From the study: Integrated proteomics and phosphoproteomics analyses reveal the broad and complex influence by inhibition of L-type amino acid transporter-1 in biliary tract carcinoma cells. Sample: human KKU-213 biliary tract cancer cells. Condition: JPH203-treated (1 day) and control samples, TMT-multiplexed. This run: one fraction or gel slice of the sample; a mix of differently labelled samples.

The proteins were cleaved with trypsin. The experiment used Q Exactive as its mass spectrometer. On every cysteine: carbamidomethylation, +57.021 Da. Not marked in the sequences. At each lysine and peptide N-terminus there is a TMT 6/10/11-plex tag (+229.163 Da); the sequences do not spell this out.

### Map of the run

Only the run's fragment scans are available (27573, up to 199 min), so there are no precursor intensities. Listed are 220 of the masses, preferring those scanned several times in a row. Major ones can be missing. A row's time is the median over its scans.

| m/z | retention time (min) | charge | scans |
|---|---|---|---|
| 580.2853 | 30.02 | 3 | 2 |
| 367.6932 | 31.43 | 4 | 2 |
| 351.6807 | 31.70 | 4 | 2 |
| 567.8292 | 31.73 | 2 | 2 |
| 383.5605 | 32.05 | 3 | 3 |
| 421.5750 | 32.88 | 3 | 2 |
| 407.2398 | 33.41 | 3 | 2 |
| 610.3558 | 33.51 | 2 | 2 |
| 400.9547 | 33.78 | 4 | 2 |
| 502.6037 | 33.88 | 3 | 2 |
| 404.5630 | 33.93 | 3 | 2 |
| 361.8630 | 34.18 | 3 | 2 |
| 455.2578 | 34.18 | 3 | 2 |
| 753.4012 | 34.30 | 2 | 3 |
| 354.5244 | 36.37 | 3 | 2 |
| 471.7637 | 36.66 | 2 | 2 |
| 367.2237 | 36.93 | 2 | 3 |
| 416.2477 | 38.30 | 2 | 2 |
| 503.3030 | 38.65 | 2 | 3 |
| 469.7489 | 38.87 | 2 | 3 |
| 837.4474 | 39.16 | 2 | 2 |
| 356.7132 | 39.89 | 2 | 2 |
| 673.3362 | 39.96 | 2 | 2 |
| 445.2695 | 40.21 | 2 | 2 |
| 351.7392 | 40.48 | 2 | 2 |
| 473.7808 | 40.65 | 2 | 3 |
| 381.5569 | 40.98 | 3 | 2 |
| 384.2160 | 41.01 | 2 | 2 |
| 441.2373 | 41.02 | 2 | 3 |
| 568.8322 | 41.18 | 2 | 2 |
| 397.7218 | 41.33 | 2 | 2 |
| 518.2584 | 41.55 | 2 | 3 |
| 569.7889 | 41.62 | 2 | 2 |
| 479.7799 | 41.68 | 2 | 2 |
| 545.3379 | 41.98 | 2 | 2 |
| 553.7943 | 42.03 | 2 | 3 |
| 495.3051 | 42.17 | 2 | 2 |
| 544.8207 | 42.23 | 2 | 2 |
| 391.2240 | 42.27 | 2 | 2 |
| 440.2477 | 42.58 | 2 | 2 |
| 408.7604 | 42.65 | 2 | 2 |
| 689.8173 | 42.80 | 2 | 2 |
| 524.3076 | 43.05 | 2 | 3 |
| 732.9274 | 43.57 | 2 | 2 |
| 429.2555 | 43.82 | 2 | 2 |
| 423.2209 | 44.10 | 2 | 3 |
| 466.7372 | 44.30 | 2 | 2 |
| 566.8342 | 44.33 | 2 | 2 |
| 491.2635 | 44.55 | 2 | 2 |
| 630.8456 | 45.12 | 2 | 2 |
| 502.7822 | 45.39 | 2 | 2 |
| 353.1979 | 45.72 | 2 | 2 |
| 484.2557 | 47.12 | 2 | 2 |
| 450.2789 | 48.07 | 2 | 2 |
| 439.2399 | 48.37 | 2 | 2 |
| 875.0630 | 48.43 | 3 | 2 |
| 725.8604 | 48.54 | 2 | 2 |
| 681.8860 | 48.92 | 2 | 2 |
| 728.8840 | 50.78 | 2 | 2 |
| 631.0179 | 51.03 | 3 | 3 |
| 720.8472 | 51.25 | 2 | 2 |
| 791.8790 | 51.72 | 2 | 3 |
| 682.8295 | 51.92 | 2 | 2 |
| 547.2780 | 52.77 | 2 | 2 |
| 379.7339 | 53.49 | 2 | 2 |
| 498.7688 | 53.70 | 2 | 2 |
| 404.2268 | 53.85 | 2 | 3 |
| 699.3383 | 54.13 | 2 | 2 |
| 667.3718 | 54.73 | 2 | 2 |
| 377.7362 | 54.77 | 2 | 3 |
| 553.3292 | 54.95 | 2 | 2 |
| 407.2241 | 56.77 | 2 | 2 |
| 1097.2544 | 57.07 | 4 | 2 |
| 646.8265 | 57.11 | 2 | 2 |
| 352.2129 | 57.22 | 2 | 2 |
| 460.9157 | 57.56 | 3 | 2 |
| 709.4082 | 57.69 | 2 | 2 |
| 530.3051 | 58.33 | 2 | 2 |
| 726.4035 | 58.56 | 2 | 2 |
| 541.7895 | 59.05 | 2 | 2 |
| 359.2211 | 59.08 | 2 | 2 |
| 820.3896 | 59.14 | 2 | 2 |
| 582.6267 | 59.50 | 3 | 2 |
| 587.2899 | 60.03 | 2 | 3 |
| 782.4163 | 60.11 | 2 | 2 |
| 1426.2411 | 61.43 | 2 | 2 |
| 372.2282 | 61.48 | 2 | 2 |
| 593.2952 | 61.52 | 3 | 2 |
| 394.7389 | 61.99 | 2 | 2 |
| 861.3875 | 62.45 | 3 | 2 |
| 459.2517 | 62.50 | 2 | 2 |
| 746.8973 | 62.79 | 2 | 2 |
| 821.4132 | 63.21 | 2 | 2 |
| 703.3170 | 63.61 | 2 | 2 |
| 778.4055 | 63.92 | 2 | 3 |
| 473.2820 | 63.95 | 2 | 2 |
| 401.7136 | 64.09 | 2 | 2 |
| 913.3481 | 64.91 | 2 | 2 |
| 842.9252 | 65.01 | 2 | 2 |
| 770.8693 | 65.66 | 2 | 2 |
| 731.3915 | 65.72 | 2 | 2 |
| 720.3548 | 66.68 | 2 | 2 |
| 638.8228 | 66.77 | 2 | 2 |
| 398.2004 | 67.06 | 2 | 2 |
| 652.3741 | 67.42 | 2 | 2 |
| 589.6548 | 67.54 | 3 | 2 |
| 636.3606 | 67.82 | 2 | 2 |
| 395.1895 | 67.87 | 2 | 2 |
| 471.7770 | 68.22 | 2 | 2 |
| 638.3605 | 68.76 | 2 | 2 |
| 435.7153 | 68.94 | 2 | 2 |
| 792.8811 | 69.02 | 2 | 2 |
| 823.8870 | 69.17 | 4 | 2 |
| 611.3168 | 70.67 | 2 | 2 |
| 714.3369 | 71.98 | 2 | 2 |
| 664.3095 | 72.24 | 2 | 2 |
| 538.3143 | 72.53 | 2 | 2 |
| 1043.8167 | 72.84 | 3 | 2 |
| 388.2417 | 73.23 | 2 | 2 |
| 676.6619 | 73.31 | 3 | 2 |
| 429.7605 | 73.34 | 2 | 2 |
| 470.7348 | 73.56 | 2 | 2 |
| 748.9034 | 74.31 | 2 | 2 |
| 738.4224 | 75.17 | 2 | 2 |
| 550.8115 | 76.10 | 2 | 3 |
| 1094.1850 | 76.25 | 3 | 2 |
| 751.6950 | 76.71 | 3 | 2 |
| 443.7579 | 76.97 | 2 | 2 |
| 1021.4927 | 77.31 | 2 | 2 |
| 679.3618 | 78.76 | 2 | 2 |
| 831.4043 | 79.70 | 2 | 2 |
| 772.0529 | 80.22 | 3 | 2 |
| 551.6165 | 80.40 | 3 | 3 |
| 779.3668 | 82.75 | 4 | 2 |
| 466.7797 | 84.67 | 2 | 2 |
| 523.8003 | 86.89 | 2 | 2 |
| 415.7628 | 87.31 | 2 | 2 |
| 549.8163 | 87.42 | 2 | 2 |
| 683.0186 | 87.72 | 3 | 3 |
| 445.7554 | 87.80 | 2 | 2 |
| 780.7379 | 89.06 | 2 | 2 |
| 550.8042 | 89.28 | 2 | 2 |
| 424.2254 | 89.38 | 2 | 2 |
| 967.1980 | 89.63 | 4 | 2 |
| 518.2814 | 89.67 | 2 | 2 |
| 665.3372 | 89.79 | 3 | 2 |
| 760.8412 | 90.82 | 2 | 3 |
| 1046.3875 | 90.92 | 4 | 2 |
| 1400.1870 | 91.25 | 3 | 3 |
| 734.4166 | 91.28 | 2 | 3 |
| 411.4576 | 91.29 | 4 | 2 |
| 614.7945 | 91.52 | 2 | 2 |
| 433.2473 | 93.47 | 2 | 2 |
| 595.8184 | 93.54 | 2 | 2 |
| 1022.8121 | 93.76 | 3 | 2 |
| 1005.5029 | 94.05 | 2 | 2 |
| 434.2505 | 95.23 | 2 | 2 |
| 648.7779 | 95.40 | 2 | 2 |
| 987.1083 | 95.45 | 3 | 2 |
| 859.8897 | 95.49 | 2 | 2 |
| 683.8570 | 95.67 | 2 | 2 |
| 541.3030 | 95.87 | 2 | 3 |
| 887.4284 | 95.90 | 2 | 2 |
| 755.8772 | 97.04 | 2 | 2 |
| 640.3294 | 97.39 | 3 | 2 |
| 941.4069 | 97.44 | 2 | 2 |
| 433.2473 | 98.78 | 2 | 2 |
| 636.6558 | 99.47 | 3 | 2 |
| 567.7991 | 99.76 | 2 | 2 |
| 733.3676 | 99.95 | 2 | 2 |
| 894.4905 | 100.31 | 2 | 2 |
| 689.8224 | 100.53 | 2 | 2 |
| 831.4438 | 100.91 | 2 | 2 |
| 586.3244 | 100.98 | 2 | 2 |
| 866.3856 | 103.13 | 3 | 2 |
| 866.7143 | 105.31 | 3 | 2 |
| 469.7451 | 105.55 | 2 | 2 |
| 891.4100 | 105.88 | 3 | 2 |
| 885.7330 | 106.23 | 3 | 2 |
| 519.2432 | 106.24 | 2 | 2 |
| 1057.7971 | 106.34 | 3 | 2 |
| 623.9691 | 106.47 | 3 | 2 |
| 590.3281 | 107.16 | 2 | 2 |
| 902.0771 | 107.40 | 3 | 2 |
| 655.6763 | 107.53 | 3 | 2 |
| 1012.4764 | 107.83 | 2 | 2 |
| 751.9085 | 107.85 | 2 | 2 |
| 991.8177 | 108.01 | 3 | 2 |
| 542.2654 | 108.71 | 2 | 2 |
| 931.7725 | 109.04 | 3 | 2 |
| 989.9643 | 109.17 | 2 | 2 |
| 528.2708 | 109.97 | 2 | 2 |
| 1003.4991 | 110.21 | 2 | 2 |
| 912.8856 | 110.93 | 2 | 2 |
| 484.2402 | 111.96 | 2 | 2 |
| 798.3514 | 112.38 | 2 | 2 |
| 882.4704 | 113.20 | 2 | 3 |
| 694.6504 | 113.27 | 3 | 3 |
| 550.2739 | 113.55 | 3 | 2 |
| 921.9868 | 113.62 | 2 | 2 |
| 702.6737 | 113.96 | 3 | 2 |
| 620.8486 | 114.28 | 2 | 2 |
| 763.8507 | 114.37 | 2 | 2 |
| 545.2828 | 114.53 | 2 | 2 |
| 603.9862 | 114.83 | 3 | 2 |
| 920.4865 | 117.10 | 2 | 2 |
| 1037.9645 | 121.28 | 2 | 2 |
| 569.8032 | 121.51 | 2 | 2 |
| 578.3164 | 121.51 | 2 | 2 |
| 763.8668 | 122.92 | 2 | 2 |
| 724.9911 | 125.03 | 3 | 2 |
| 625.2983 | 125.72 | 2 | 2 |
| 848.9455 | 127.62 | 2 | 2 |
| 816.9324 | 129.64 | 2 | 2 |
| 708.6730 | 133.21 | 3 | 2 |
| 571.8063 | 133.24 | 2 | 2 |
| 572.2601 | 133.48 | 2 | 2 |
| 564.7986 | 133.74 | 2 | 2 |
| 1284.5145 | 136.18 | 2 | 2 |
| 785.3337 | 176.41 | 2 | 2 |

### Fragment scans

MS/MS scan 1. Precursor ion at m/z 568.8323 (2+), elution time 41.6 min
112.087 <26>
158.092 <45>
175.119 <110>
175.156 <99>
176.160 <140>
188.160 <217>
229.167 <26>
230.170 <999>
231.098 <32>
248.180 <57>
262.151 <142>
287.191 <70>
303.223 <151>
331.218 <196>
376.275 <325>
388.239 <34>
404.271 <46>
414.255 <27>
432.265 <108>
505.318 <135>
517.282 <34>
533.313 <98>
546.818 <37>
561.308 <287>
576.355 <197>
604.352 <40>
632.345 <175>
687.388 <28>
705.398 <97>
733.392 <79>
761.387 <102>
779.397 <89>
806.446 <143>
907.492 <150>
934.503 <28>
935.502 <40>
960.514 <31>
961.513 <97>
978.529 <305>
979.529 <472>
Ranking:
1. TATTTTRR (0.99)
Fragment ions:
mz,ion
175.119,y1+
432.265,y3+
533.313,y4+
331.218,b1+
604.352,b4+
705.398,b5+
806.446,b6+
158.092,y1-NH3+
414.255,y3-H2O+
687.388,b5-H2O+
303.223,a1+
576.355,a4+
112.087,R-NH3 immonium
230.170,tag ion

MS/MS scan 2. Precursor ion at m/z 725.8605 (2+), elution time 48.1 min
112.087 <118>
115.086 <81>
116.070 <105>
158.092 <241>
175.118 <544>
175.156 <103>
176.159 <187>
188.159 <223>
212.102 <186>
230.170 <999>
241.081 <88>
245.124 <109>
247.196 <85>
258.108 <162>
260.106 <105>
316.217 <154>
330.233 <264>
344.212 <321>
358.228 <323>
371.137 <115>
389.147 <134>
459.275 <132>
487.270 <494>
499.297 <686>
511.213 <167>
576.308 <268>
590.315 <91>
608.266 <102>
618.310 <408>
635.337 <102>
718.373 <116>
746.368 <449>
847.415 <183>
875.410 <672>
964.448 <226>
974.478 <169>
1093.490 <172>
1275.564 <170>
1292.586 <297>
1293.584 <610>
Ranking:
1. QEMQEVQSSR (0.99)
Fragment ions:
mz,ion
175.118,y1+
576.308,y5+
964.448,y8+
1093.490,y9+
358.228,b1+
487.270,b2+
618.310,b3+
746.368,b4+
875.410,b5+
974.478,b6+
158.092,y1-NH3+
245.124,y2-NH3+
330.233,a1+
459.275,a2+
590.315,a3+
718.373,a4+
847.415,a5+
258.108,internal-QE
260.106,internal-MQ
371.137,internal-EMQ-H2O
389.147,internal-EMQ
112.087,R-NH3 immonium
230.170,tag ion

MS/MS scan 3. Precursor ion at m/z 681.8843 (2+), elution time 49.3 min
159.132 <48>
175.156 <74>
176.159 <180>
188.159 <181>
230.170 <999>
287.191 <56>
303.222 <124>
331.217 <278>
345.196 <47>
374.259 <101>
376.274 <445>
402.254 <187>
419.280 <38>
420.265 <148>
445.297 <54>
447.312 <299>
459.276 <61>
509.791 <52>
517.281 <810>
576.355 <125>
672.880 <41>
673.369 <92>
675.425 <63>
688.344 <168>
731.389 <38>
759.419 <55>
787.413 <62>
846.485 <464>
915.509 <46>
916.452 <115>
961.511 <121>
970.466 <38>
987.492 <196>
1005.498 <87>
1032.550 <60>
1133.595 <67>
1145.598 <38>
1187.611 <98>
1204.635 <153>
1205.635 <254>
Ranking:
1. TAN(+0.98)GNVEAK (0.99)
Fragment ions:
mz,ion
376.274,y1+
447.312,y2+
576.355,y3+
675.425,y4+
846.485,y6+
961.511,y7+
1032.550,y8+
331.217,b1+
402.254,b2+
517.281,b3+
688.344,b5+
787.413,b6+
916.452,b7+
987.492,b8+
970.466,b8-NH3+
303.222,a1+
374.259,a2+
759.419,a6+
672.880,prec-H2O++
673.369,prec-NH3++
230.170,tag ion

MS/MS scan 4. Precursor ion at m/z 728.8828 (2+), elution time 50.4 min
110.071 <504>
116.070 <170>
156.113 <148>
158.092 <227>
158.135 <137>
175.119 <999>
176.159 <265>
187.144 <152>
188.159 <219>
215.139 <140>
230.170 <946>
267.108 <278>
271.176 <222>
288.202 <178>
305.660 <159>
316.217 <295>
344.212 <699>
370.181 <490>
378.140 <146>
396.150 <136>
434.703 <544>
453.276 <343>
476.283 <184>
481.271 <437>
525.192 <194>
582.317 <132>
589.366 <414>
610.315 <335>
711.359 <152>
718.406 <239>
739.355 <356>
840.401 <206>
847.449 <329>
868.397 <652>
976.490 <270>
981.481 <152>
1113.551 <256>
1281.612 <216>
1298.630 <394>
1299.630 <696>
Ranking:
1. NHEEEISTLR (0.99)
Fragment ions:
mz,ion
175.119,y1+
288.202,y2+
476.283,y4+
589.366,y5+
718.406,y6+
847.449,y7+
976.490,y8+
1113.551,y9+
344.212,b1+
481.271,b2+
610.315,b3+
739.355,b4+
868.397,b5+
434.703,b5++
981.481,b6+
158.092,y1-NH3+
271.176,y2-NH3+
316.217,a1+
453.276,a2+
582.317,a3+
711.359,a4+
840.401,a5+
187.144,internal-TL-CO
215.139,internal-TL
267.108,internal-HE
378.140,internal-HEE-H2O
396.150,internal-HEE
525.192,internal-HEEE
110.071,H immonium
230.170,tag ion

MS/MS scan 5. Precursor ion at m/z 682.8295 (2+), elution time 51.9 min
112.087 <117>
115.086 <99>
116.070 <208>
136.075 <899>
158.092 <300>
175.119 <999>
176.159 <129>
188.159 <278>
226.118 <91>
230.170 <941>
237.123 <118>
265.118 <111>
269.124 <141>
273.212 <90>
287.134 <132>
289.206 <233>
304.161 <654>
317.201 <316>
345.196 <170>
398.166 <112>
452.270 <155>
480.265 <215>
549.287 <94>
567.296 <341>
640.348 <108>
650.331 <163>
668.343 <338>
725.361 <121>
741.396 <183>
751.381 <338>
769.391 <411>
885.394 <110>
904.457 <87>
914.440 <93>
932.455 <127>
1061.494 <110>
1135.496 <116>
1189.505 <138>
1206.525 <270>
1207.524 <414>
Ranking:
1. SYSTTYEER (0.99)
Fragment ions:
mz,ion
175.119,y1+
304.161,y2+
885.394,y7+
317.201,b1+
480.265,b2+
567.296,b3+
668.343,b4+
769.391,b5+
932.455,b6+
1061.494,b7+
158.092,y1-NH3+
287.134,y2-NH3+
549.287,b3-H2O+
650.331,b4-H2O+
751.381,b5-H2O+
914.440,b6-H2O+
289.206,a1+
452.270,a2+
640.348,a4+
741.396,a5+
904.457,a6+
237.123,internal-TY-CO
265.118,internal-TY
112.087,R-NH3 immonium
136.075,Y immonium
230.170,tag ion

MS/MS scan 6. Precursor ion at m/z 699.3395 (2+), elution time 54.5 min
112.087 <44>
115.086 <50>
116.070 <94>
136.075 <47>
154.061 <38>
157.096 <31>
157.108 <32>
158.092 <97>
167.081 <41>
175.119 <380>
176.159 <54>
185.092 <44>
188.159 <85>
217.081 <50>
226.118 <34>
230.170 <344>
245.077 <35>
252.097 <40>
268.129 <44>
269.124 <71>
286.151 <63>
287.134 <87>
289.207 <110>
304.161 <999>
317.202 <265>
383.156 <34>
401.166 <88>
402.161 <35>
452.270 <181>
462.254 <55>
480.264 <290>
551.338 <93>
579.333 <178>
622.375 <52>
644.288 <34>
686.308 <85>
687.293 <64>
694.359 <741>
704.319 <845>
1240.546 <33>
Ranking:
1. SYVDPSTDER (0.99)
Fragment ions:
mz,ion
175.119,y1+
304.161,y2+
704.319,y6+
317.202,b1+
480.264,b2+
579.333,b3+
694.359,b4+
157.108,y1-H2O+
158.092,y1-NH3+
286.151,y2-H2O+
287.134,y2-NH3+
402.161,y3-NH3+
686.308,y6-H2O+
687.293,y6-NH3+
462.254,b2-H2O+
289.207,a1+
452.270,a2+
551.338,a3+
157.096,internal-PS-CO
167.081,internal-PS-H2O
185.092,internal-PS
217.081,internal-TD
245.077,internal-DE
401.166,internal-DPST
112.087,R-NH3 immonium
136.075,Y immonium
230.170,tag ion

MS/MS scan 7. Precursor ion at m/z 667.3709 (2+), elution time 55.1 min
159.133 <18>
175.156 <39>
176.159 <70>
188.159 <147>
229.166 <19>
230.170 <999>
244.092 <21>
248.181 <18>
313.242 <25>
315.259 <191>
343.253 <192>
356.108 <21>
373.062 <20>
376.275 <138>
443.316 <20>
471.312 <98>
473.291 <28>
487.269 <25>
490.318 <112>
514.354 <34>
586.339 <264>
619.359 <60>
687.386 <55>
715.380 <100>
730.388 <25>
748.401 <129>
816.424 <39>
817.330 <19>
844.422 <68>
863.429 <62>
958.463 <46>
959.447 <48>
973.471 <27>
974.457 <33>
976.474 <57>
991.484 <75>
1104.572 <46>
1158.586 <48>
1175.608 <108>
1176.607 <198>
Ranking:
1. IQDEENK (0.99)
Fragment ions:
mz,ion
376.275,y1+
490.318,y2+
619.359,y3+
748.401,y4+
863.429,y5+
991.484,y6+
343.253,b1+
471.312,b2+
586.339,b3+
715.380,b4+
844.422,b5+
958.463,b6+
473.291,y2-NH3+
730.388,y4-H2O+
973.471,y6-H2O+
974.457,y6-NH3+
315.259,a1+
443.316,a2+
687.386,a4+
816.424,a5+
244.092,internal-QD
230.170,tag ion

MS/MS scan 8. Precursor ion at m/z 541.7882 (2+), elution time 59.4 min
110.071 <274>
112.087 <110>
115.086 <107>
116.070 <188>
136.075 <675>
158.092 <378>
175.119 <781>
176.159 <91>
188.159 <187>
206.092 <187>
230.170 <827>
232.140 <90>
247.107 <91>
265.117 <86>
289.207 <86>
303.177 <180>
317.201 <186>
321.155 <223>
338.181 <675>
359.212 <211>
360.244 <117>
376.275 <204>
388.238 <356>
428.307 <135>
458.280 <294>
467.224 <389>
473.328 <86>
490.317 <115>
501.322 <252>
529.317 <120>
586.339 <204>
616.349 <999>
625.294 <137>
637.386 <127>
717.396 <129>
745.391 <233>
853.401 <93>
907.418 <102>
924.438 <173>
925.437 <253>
Ranking:
1. SALDEYR (0.99)
Fragment ions:
mz,ion
175.119,y1+
338.181,y2+
467.224,y3+
317.201,b1+
388.238,b2+
501.322,b3+
616.349,b4+
745.391,b5+
158.092,y1-NH3+
321.155,y2-NH3+
289.207,a1+
360.244,a2+
473.328,a3+
717.396,a5+
112.087,R-NH3 immonium
136.075,Y immonium
230.170,tag ion

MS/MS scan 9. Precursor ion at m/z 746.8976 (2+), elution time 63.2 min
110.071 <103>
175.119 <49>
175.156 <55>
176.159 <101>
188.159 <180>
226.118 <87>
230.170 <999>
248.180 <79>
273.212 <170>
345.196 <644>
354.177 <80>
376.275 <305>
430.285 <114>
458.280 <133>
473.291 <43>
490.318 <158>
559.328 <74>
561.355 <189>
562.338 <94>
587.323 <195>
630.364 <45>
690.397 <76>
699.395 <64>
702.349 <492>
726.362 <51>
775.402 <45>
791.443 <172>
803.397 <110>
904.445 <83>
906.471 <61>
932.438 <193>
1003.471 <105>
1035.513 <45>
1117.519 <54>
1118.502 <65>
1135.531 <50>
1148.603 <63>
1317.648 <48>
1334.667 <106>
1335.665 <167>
Ranking:
1. DLEDTEANK (0.99)
Fragment ions:
mz,ion
376.275,y1+
490.318,y2+
561.355,y3+
690.397,y4+
791.443,y5+
906.471,y6+
1035.513,y7+
1148.603,y8+
345.196,b1+
458.280,b2+
587.323,b3+
702.349,b4+
803.397,b5+
932.438,b6+
1003.471,b7+
1117.519,b8+
473.291,y2-NH3+
430.285,a2+
559.328,a3+
775.402,a5+
904.445,a6+
230.170,tag ion

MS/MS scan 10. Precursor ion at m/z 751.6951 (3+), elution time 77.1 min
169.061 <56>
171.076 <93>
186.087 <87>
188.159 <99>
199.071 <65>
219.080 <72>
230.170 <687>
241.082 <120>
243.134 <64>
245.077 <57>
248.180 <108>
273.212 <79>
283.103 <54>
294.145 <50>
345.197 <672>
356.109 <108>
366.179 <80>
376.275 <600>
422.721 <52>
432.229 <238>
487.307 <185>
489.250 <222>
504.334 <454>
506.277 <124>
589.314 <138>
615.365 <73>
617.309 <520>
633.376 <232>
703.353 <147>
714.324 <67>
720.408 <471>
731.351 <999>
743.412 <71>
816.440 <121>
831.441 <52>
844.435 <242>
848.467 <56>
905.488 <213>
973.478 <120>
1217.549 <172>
Ranking:
1. N(+0.98)SGQNLEEDMGQSEQK (0.99)
Fragment ions:
mz,ion
376.275,y1+
504.334,y2+
633.376,y3+
720.408,y4+
848.467,y5+
905.488,y6+
345.197,b1+
432.229,b2+
489.250,b3+
617.309,b4+
731.351,b5+
844.435,b6+
973.478,b7+
1217.549,b9+
487.307,y2-NH3+
615.365,y3-H2O+
831.441,y5-NH3+
714.324,b5-NH3+
589.314,a4+
703.353,a5+
816.440,a6+
186.087,internal-GQ
243.134,internal-LE
245.077,internal-ED
230.170,tag ion

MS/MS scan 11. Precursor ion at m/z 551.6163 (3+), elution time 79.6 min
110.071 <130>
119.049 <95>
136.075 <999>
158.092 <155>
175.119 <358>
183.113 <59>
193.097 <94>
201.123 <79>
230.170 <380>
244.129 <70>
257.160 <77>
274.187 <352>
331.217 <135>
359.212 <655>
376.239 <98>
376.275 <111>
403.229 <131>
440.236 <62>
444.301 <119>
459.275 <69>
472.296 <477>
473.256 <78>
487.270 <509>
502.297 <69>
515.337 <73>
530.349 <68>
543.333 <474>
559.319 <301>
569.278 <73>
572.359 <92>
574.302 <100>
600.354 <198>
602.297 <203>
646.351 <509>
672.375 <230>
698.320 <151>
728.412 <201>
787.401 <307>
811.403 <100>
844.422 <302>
Ranking:
1. ELAEDGYSGVEVR (0.99)
Fragment ions:
mz,ion
175.119,y1+
274.187,y2+
403.229,y3+
502.297,y4+
559.319,y5+
646.351,y6+
359.212,b1+
472.296,b2+
543.333,b3+
672.375,b4+
787.401,b5+
844.422,b6+
158.092,y1-NH3+
257.160,y2-NH3+
331.217,a1+
444.301,a2+
515.337,a3+
244.129,internal-SGV
136.075,Y immonium
230.170,tag ion

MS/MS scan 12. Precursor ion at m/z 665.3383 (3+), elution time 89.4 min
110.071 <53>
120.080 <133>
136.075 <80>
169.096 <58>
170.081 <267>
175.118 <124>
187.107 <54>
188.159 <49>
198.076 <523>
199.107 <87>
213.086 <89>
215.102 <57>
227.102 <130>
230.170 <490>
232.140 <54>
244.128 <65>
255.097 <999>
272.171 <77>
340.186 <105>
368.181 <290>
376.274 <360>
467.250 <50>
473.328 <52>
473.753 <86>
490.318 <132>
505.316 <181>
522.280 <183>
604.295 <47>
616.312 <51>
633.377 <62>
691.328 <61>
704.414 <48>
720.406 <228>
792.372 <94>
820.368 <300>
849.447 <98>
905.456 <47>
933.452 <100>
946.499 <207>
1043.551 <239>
Ranking:
1. GMEGSEIVEEDVNK (0.90)
Fragment ions:
mz,ion
376.274,y1+
490.318,y2+
704.414,y4+
604.295,b4+
691.328,b5+
820.368,b6+
933.452,b7+
1043.551,y7-H2O+
522.280,y7-H2O++
792.372,a6+
905.456,a7+
230.170,tag ion

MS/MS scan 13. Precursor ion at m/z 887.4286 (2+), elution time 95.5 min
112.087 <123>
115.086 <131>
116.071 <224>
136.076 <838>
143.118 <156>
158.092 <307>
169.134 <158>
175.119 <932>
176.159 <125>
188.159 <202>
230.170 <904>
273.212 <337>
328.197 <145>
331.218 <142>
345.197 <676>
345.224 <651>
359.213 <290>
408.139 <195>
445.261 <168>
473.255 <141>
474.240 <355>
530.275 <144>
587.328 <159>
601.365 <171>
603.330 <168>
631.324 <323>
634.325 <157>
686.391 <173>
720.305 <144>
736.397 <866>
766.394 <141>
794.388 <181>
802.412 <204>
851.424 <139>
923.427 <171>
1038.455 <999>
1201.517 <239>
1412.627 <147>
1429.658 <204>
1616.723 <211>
Ranking:
1. DQGTYEDYVEGLR (0.99)
Fragment ions:
mz,ion
175.119,y1+
345.224,y3+
736.397,y6+
851.424,y7+
345.197,b1+
473.255,b2+
530.275,b3+
631.324,b4+
794.388,b5+
923.427,b6+
1038.455,b7+
1201.517,b8+
158.092,y1-NH3+
328.197,y3-NH3+
445.261,a2+
603.330,a4+
766.394,a5+
408.139,internal-YED
112.087,R-NH3 immonium
136.076,Y immonium
230.170,tag ion

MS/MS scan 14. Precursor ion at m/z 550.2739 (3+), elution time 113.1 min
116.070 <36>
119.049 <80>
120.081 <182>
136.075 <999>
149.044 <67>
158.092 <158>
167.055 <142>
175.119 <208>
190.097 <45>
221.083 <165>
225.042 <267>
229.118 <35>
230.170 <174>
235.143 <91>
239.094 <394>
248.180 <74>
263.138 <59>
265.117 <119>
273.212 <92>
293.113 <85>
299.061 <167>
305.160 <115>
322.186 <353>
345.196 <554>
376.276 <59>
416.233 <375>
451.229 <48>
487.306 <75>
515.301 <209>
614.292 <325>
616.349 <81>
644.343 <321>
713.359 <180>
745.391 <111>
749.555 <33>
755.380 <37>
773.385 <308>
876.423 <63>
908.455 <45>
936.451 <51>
Ranking:
1. N(+0.98)AVEEYVYEFR (0.99)
Fragment ions:
mz,ion
175.119,y1+
322.186,y2+
451.229,y3+
614.292,y4+
713.359,y5+
876.423,y6+
345.196,b1+
416.233,b2+
515.301,b3+
644.343,b4+
773.385,b5+
936.451,b6+
158.092,y1-NH3+
305.160,y2-NH3+
755.380,b5-H2O+
487.306,a3+
616.349,a4+
745.391,a5+
908.455,a6+
229.118,internal-VE
235.143,internal-YV-CO
263.138,internal-YV
265.117,internal-EY-CO
293.113,internal-EY
120.081,F immonium
136.075,Y immonium
230.170,tag ion

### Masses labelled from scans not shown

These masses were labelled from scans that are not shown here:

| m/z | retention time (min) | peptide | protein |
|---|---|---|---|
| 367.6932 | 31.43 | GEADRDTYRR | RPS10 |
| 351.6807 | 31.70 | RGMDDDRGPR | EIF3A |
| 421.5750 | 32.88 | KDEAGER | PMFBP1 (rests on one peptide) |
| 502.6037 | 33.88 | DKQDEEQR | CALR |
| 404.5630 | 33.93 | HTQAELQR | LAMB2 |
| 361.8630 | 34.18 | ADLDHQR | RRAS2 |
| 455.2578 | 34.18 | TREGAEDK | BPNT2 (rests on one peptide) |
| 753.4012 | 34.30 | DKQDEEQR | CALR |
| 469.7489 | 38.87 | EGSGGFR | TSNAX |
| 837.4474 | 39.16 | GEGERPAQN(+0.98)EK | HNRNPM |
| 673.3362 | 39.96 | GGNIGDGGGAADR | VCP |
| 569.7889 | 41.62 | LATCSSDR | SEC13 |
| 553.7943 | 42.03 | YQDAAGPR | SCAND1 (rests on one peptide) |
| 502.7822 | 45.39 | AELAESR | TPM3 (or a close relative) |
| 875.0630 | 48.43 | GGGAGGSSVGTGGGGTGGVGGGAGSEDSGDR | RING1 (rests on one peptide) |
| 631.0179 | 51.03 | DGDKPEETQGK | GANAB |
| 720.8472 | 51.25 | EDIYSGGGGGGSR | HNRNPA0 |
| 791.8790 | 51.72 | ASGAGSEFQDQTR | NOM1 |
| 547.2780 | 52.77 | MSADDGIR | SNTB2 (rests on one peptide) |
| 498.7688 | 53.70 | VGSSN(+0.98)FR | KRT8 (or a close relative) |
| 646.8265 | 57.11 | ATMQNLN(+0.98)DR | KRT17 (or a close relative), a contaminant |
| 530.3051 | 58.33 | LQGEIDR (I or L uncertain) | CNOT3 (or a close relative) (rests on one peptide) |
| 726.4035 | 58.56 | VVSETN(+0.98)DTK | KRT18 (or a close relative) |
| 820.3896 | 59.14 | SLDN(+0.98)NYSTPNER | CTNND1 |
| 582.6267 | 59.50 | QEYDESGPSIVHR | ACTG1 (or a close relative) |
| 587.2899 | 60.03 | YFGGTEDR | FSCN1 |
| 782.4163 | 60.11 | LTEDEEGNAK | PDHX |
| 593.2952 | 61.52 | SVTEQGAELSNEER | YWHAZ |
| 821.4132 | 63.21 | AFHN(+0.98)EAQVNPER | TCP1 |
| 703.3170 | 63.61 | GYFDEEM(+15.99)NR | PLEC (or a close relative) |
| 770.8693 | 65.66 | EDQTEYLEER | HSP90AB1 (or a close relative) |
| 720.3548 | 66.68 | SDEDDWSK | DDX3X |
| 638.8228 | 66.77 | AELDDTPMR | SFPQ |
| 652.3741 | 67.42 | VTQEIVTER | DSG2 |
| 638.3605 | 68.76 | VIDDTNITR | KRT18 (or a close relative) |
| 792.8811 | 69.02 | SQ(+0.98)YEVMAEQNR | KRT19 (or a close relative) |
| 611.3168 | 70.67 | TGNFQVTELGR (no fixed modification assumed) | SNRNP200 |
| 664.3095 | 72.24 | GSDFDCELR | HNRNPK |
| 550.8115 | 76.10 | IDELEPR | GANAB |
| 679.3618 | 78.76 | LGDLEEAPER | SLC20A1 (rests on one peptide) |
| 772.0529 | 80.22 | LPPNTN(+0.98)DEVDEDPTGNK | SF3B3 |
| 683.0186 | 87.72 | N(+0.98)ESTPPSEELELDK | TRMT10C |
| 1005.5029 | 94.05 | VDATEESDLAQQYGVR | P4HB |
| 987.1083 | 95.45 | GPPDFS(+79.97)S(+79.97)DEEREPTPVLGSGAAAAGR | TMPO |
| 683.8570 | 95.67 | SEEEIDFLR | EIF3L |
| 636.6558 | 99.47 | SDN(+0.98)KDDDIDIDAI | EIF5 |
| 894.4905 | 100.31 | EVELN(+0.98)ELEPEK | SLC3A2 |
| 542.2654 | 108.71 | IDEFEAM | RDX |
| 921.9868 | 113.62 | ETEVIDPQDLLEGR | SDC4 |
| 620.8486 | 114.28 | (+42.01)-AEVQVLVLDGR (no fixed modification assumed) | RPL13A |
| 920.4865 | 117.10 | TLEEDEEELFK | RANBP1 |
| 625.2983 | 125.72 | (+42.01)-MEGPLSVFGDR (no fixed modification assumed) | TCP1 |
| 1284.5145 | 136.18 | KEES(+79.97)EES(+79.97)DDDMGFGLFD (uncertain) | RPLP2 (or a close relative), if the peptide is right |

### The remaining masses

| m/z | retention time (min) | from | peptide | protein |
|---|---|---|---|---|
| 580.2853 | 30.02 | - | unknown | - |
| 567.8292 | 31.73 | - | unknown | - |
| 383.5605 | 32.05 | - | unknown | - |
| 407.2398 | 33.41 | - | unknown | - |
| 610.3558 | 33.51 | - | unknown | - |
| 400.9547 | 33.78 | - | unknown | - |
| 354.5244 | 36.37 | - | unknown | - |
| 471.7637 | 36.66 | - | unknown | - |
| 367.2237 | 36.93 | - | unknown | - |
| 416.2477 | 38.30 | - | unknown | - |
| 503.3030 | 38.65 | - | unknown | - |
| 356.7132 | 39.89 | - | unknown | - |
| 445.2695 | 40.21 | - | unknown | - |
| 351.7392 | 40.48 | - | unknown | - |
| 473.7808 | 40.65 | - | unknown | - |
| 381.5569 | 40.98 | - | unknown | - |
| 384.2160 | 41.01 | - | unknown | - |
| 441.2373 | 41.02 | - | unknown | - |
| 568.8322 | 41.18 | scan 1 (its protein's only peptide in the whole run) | TATTTTRR | TIMD4 (rests on one peptide) |
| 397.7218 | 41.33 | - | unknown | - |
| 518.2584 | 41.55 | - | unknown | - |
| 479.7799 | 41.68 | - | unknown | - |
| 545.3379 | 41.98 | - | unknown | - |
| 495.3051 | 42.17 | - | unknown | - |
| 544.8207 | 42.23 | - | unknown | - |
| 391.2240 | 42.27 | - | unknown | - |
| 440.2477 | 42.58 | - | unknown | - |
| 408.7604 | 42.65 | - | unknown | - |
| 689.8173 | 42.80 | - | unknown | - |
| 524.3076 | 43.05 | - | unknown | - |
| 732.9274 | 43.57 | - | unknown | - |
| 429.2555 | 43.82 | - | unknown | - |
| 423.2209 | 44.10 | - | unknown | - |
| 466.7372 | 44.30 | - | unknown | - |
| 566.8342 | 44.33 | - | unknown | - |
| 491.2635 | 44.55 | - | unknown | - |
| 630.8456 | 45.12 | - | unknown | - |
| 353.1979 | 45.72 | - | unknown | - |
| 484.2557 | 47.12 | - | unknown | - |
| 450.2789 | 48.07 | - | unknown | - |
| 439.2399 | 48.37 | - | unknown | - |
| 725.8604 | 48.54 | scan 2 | QEMQEVQSSR | HNRNPA2B1 |
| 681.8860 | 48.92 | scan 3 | TAN(+0.98)GNVEAK | MTA2 (or a close relative) |
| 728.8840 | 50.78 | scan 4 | NHEEEISTLR | KRT19 (or a close relative) |
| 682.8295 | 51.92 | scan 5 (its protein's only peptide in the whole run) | SYSTTYEER | SLC1A5 (rests on one peptide) |
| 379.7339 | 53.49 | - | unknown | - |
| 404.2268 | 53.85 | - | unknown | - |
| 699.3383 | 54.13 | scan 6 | SYVDPSTDER | PLEC |
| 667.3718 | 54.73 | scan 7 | IQDEENK | ERO1A |
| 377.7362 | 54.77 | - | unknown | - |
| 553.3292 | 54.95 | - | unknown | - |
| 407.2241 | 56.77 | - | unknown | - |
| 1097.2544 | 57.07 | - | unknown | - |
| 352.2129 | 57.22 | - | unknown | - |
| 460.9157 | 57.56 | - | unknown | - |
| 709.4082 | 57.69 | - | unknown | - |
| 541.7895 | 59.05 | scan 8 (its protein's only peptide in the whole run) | SALDEYR | RPS19BP1 (rests on one peptide) |
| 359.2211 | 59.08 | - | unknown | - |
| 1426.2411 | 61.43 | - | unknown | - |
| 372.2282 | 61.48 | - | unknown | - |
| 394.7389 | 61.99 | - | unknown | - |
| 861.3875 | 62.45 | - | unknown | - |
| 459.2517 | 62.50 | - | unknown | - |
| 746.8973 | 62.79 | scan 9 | DLEDTEANK | SMC3 |
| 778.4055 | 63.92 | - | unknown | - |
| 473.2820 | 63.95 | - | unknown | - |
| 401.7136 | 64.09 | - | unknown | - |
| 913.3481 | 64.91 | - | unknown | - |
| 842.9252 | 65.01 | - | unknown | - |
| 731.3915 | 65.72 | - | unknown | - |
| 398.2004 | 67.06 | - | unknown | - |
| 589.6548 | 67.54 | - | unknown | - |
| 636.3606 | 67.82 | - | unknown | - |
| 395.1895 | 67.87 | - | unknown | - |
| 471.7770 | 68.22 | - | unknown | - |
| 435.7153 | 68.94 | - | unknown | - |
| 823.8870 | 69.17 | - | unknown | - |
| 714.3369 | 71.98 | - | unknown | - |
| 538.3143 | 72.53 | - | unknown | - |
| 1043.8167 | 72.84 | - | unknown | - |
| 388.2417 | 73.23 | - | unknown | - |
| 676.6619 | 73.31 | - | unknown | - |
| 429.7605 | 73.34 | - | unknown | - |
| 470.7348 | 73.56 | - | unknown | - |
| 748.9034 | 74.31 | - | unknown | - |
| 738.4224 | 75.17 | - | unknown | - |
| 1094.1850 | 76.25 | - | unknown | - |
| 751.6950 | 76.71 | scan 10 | N(+0.98)SGQNLEEDMGQSEQK | GRPEL1 |
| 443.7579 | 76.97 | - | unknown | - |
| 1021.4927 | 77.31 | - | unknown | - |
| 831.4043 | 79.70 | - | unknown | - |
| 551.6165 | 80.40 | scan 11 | ELAEDGYSGVEVR | RPS3 |
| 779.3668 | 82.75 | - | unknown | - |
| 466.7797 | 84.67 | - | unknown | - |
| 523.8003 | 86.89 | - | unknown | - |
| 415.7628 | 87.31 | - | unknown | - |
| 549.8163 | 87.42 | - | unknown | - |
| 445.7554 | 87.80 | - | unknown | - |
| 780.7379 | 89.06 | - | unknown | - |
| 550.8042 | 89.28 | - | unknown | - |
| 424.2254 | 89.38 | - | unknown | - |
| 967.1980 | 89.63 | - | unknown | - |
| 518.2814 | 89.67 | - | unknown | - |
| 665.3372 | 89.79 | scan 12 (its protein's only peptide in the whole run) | GMEGSEIVEEDVNK | CLUAP1 (rests on one peptide) |
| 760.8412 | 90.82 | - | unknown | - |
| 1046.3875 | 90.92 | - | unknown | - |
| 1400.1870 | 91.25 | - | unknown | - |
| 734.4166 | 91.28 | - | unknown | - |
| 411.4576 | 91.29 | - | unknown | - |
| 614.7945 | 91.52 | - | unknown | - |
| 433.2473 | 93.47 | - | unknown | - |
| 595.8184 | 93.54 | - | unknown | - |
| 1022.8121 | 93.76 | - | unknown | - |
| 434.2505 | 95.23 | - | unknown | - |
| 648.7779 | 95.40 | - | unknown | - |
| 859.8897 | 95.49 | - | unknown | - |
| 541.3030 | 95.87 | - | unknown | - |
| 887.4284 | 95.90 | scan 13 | DQGTYEDYVEGLR | MYL6 |
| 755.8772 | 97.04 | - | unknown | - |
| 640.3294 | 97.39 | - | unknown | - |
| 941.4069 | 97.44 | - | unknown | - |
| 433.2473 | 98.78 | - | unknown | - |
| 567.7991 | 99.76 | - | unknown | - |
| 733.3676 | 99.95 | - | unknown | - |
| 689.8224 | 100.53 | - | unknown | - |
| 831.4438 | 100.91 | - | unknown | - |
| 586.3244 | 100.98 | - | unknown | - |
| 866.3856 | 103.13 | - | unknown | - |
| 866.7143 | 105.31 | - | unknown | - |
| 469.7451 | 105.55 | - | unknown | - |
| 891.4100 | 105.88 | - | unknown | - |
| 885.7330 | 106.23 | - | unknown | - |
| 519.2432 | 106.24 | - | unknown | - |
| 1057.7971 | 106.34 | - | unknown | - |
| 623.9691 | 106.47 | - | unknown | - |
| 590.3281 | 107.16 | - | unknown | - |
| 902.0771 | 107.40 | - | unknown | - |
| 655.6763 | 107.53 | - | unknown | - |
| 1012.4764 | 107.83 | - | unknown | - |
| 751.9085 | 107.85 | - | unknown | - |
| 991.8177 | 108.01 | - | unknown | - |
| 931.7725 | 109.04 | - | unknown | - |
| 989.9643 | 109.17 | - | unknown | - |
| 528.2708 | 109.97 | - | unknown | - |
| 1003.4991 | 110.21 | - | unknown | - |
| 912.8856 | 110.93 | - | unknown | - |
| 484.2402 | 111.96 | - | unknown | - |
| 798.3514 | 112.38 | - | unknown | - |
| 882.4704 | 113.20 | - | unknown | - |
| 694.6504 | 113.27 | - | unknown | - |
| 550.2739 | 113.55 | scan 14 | N(+0.98)AVEEYVYEFR | HSPH1 |
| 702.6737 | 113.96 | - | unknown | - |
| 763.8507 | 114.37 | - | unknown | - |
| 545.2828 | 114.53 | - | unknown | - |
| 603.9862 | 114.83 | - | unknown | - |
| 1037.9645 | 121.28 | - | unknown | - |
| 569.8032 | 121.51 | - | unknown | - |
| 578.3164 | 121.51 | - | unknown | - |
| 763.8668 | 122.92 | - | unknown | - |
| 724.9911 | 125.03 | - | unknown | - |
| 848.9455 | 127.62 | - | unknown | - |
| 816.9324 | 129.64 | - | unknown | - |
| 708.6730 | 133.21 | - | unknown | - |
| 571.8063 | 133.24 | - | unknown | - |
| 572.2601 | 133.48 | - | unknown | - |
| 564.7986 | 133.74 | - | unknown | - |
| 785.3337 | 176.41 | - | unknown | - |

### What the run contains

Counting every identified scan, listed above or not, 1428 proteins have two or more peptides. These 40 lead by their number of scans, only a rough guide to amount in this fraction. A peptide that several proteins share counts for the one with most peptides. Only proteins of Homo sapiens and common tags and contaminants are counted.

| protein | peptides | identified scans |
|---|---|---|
| Plectin (PLEC, Q15149) | 94 | 154 |
| Keratin, type I cytoskeletal 19 (KRT19, P08727) | 24 | 79 |
| Prelamin-A/C (LMNA, P02545) | 26 | 69 |
| Myosin-9 (MYH9, P35579) | 34 | 67 |
| Keratin, type I cytoskeletal 17 (KRT17, Q04695), a common contaminant | 19 | 48 |
| Keratin, type II cytoskeletal 7 (KRT7, P08729) | 13 | 47 |
| Keratin, type II cytoskeletal 8 (KRT8, P05787) | 15 | 46 |
| Actin, cytoplasmic 2 (ACTG1, P63261) | 10 | 46 |
| Heat shock protein HSP 90-beta (HSP90AB1, P08238) | 19 | 44 |
| Spectrin beta chain, non-erythrocytic 1 (SPTBN1, Q01082) | 25 | 42 |
| Keratin, type I cytoskeletal 18 (KRT18, P05783) | 17 | 42 |
| Serine/arginine repetitive matrix protein 2 (SRRM2, Q9UQ35) | 29 | 39 |
| Annexin A2 (ANXA2, P07355) | 7 | 39 |
| Spectrin alpha chain, non-erythrocytic 1 (SPTAN1, Q13813) | 25 | 38 |
| Desmoplakin (DSP, P15924) | 26 | 36 |
| Heterogeneous nuclear ribonucleoprotein K (HNRNPK, P61978) | 11 | 35 |
| Proliferation marker protein Ki-67 (MKI67, P46013) | 24 | 34 |
| Neuroblast differentiation-associated protein AHNAK (AHNAK, Q09666) | 16 | 34 |
| Nucleolin (NCL, P19338) | 10 | 32 |
| Filamin-A (FLNA, P21333) | 21 | 31 |
| Vimentin (VIM, P08670) | 12 | 30 |
| DNA-dependent protein kinase catalytic subunit (PRKDC, P78527) | 16 | 28 |
| Endoplasmin (HSP90B1, P14625) | 13 | 28 |
| Heterogeneous nuclear ribonucleoprotein M (HNRNPM, P52272) | 14 | 27 |
| Calmodulin-1 (CALM1, P0DP23) | 6 | 27 |
| Nucleoprotein TPR (TPR, P12270) | 17 | 26 |
| Heat shock protein HSP 90-alpha (HSP90AA1, P07900) | 14 | 26 |
| Plastin-2 (LCP1, P13796) | 10 | 26 |
| Lamin-B1 (LMNB1, P20700) | 17 | 25 |
| Myristoylated alanine-rich C-kinase substrate (MARCKS, P29966) | 9 | 25 |
| Heterogeneous nuclear ribonucleoprotein A1 (HNRNPA1, P09651) | 12 | 24 |
| Amino acid transporter heavy chain SLC3A2 (SLC3A2, P08195) | 5 | 24 |
| Eukaryotic translation initiation factor 3 subunit A (EIF3A, Q14152) | 16 | 23 |
| Microtubule-actin cross-linking factor 1, isoforms 1/2/3/4/5 (MACF1, Q9UPN3) | 15 | 23 |
| Nucleophosmin (NPM1, P06748) | 10 | 23 |
| Protein disulfide-isomerase (P4HB, P07237) | 7 | 23 |
| Nuclear mitotic apparatus protein 1 (NUMA1, Q14980) | 16 | 22 |
| Stress-70 protein, mitochondrial (HSPA9, P38646) | 15 | 22 |
| Sodium/potassium-transporting ATPase subunit alpha-1 (ATP1A1, P05023) | 7 | 22 |
| Bcl-2-associated transcription factor 1 (BCLAF1, Q9NYF8) | 15 | 21 |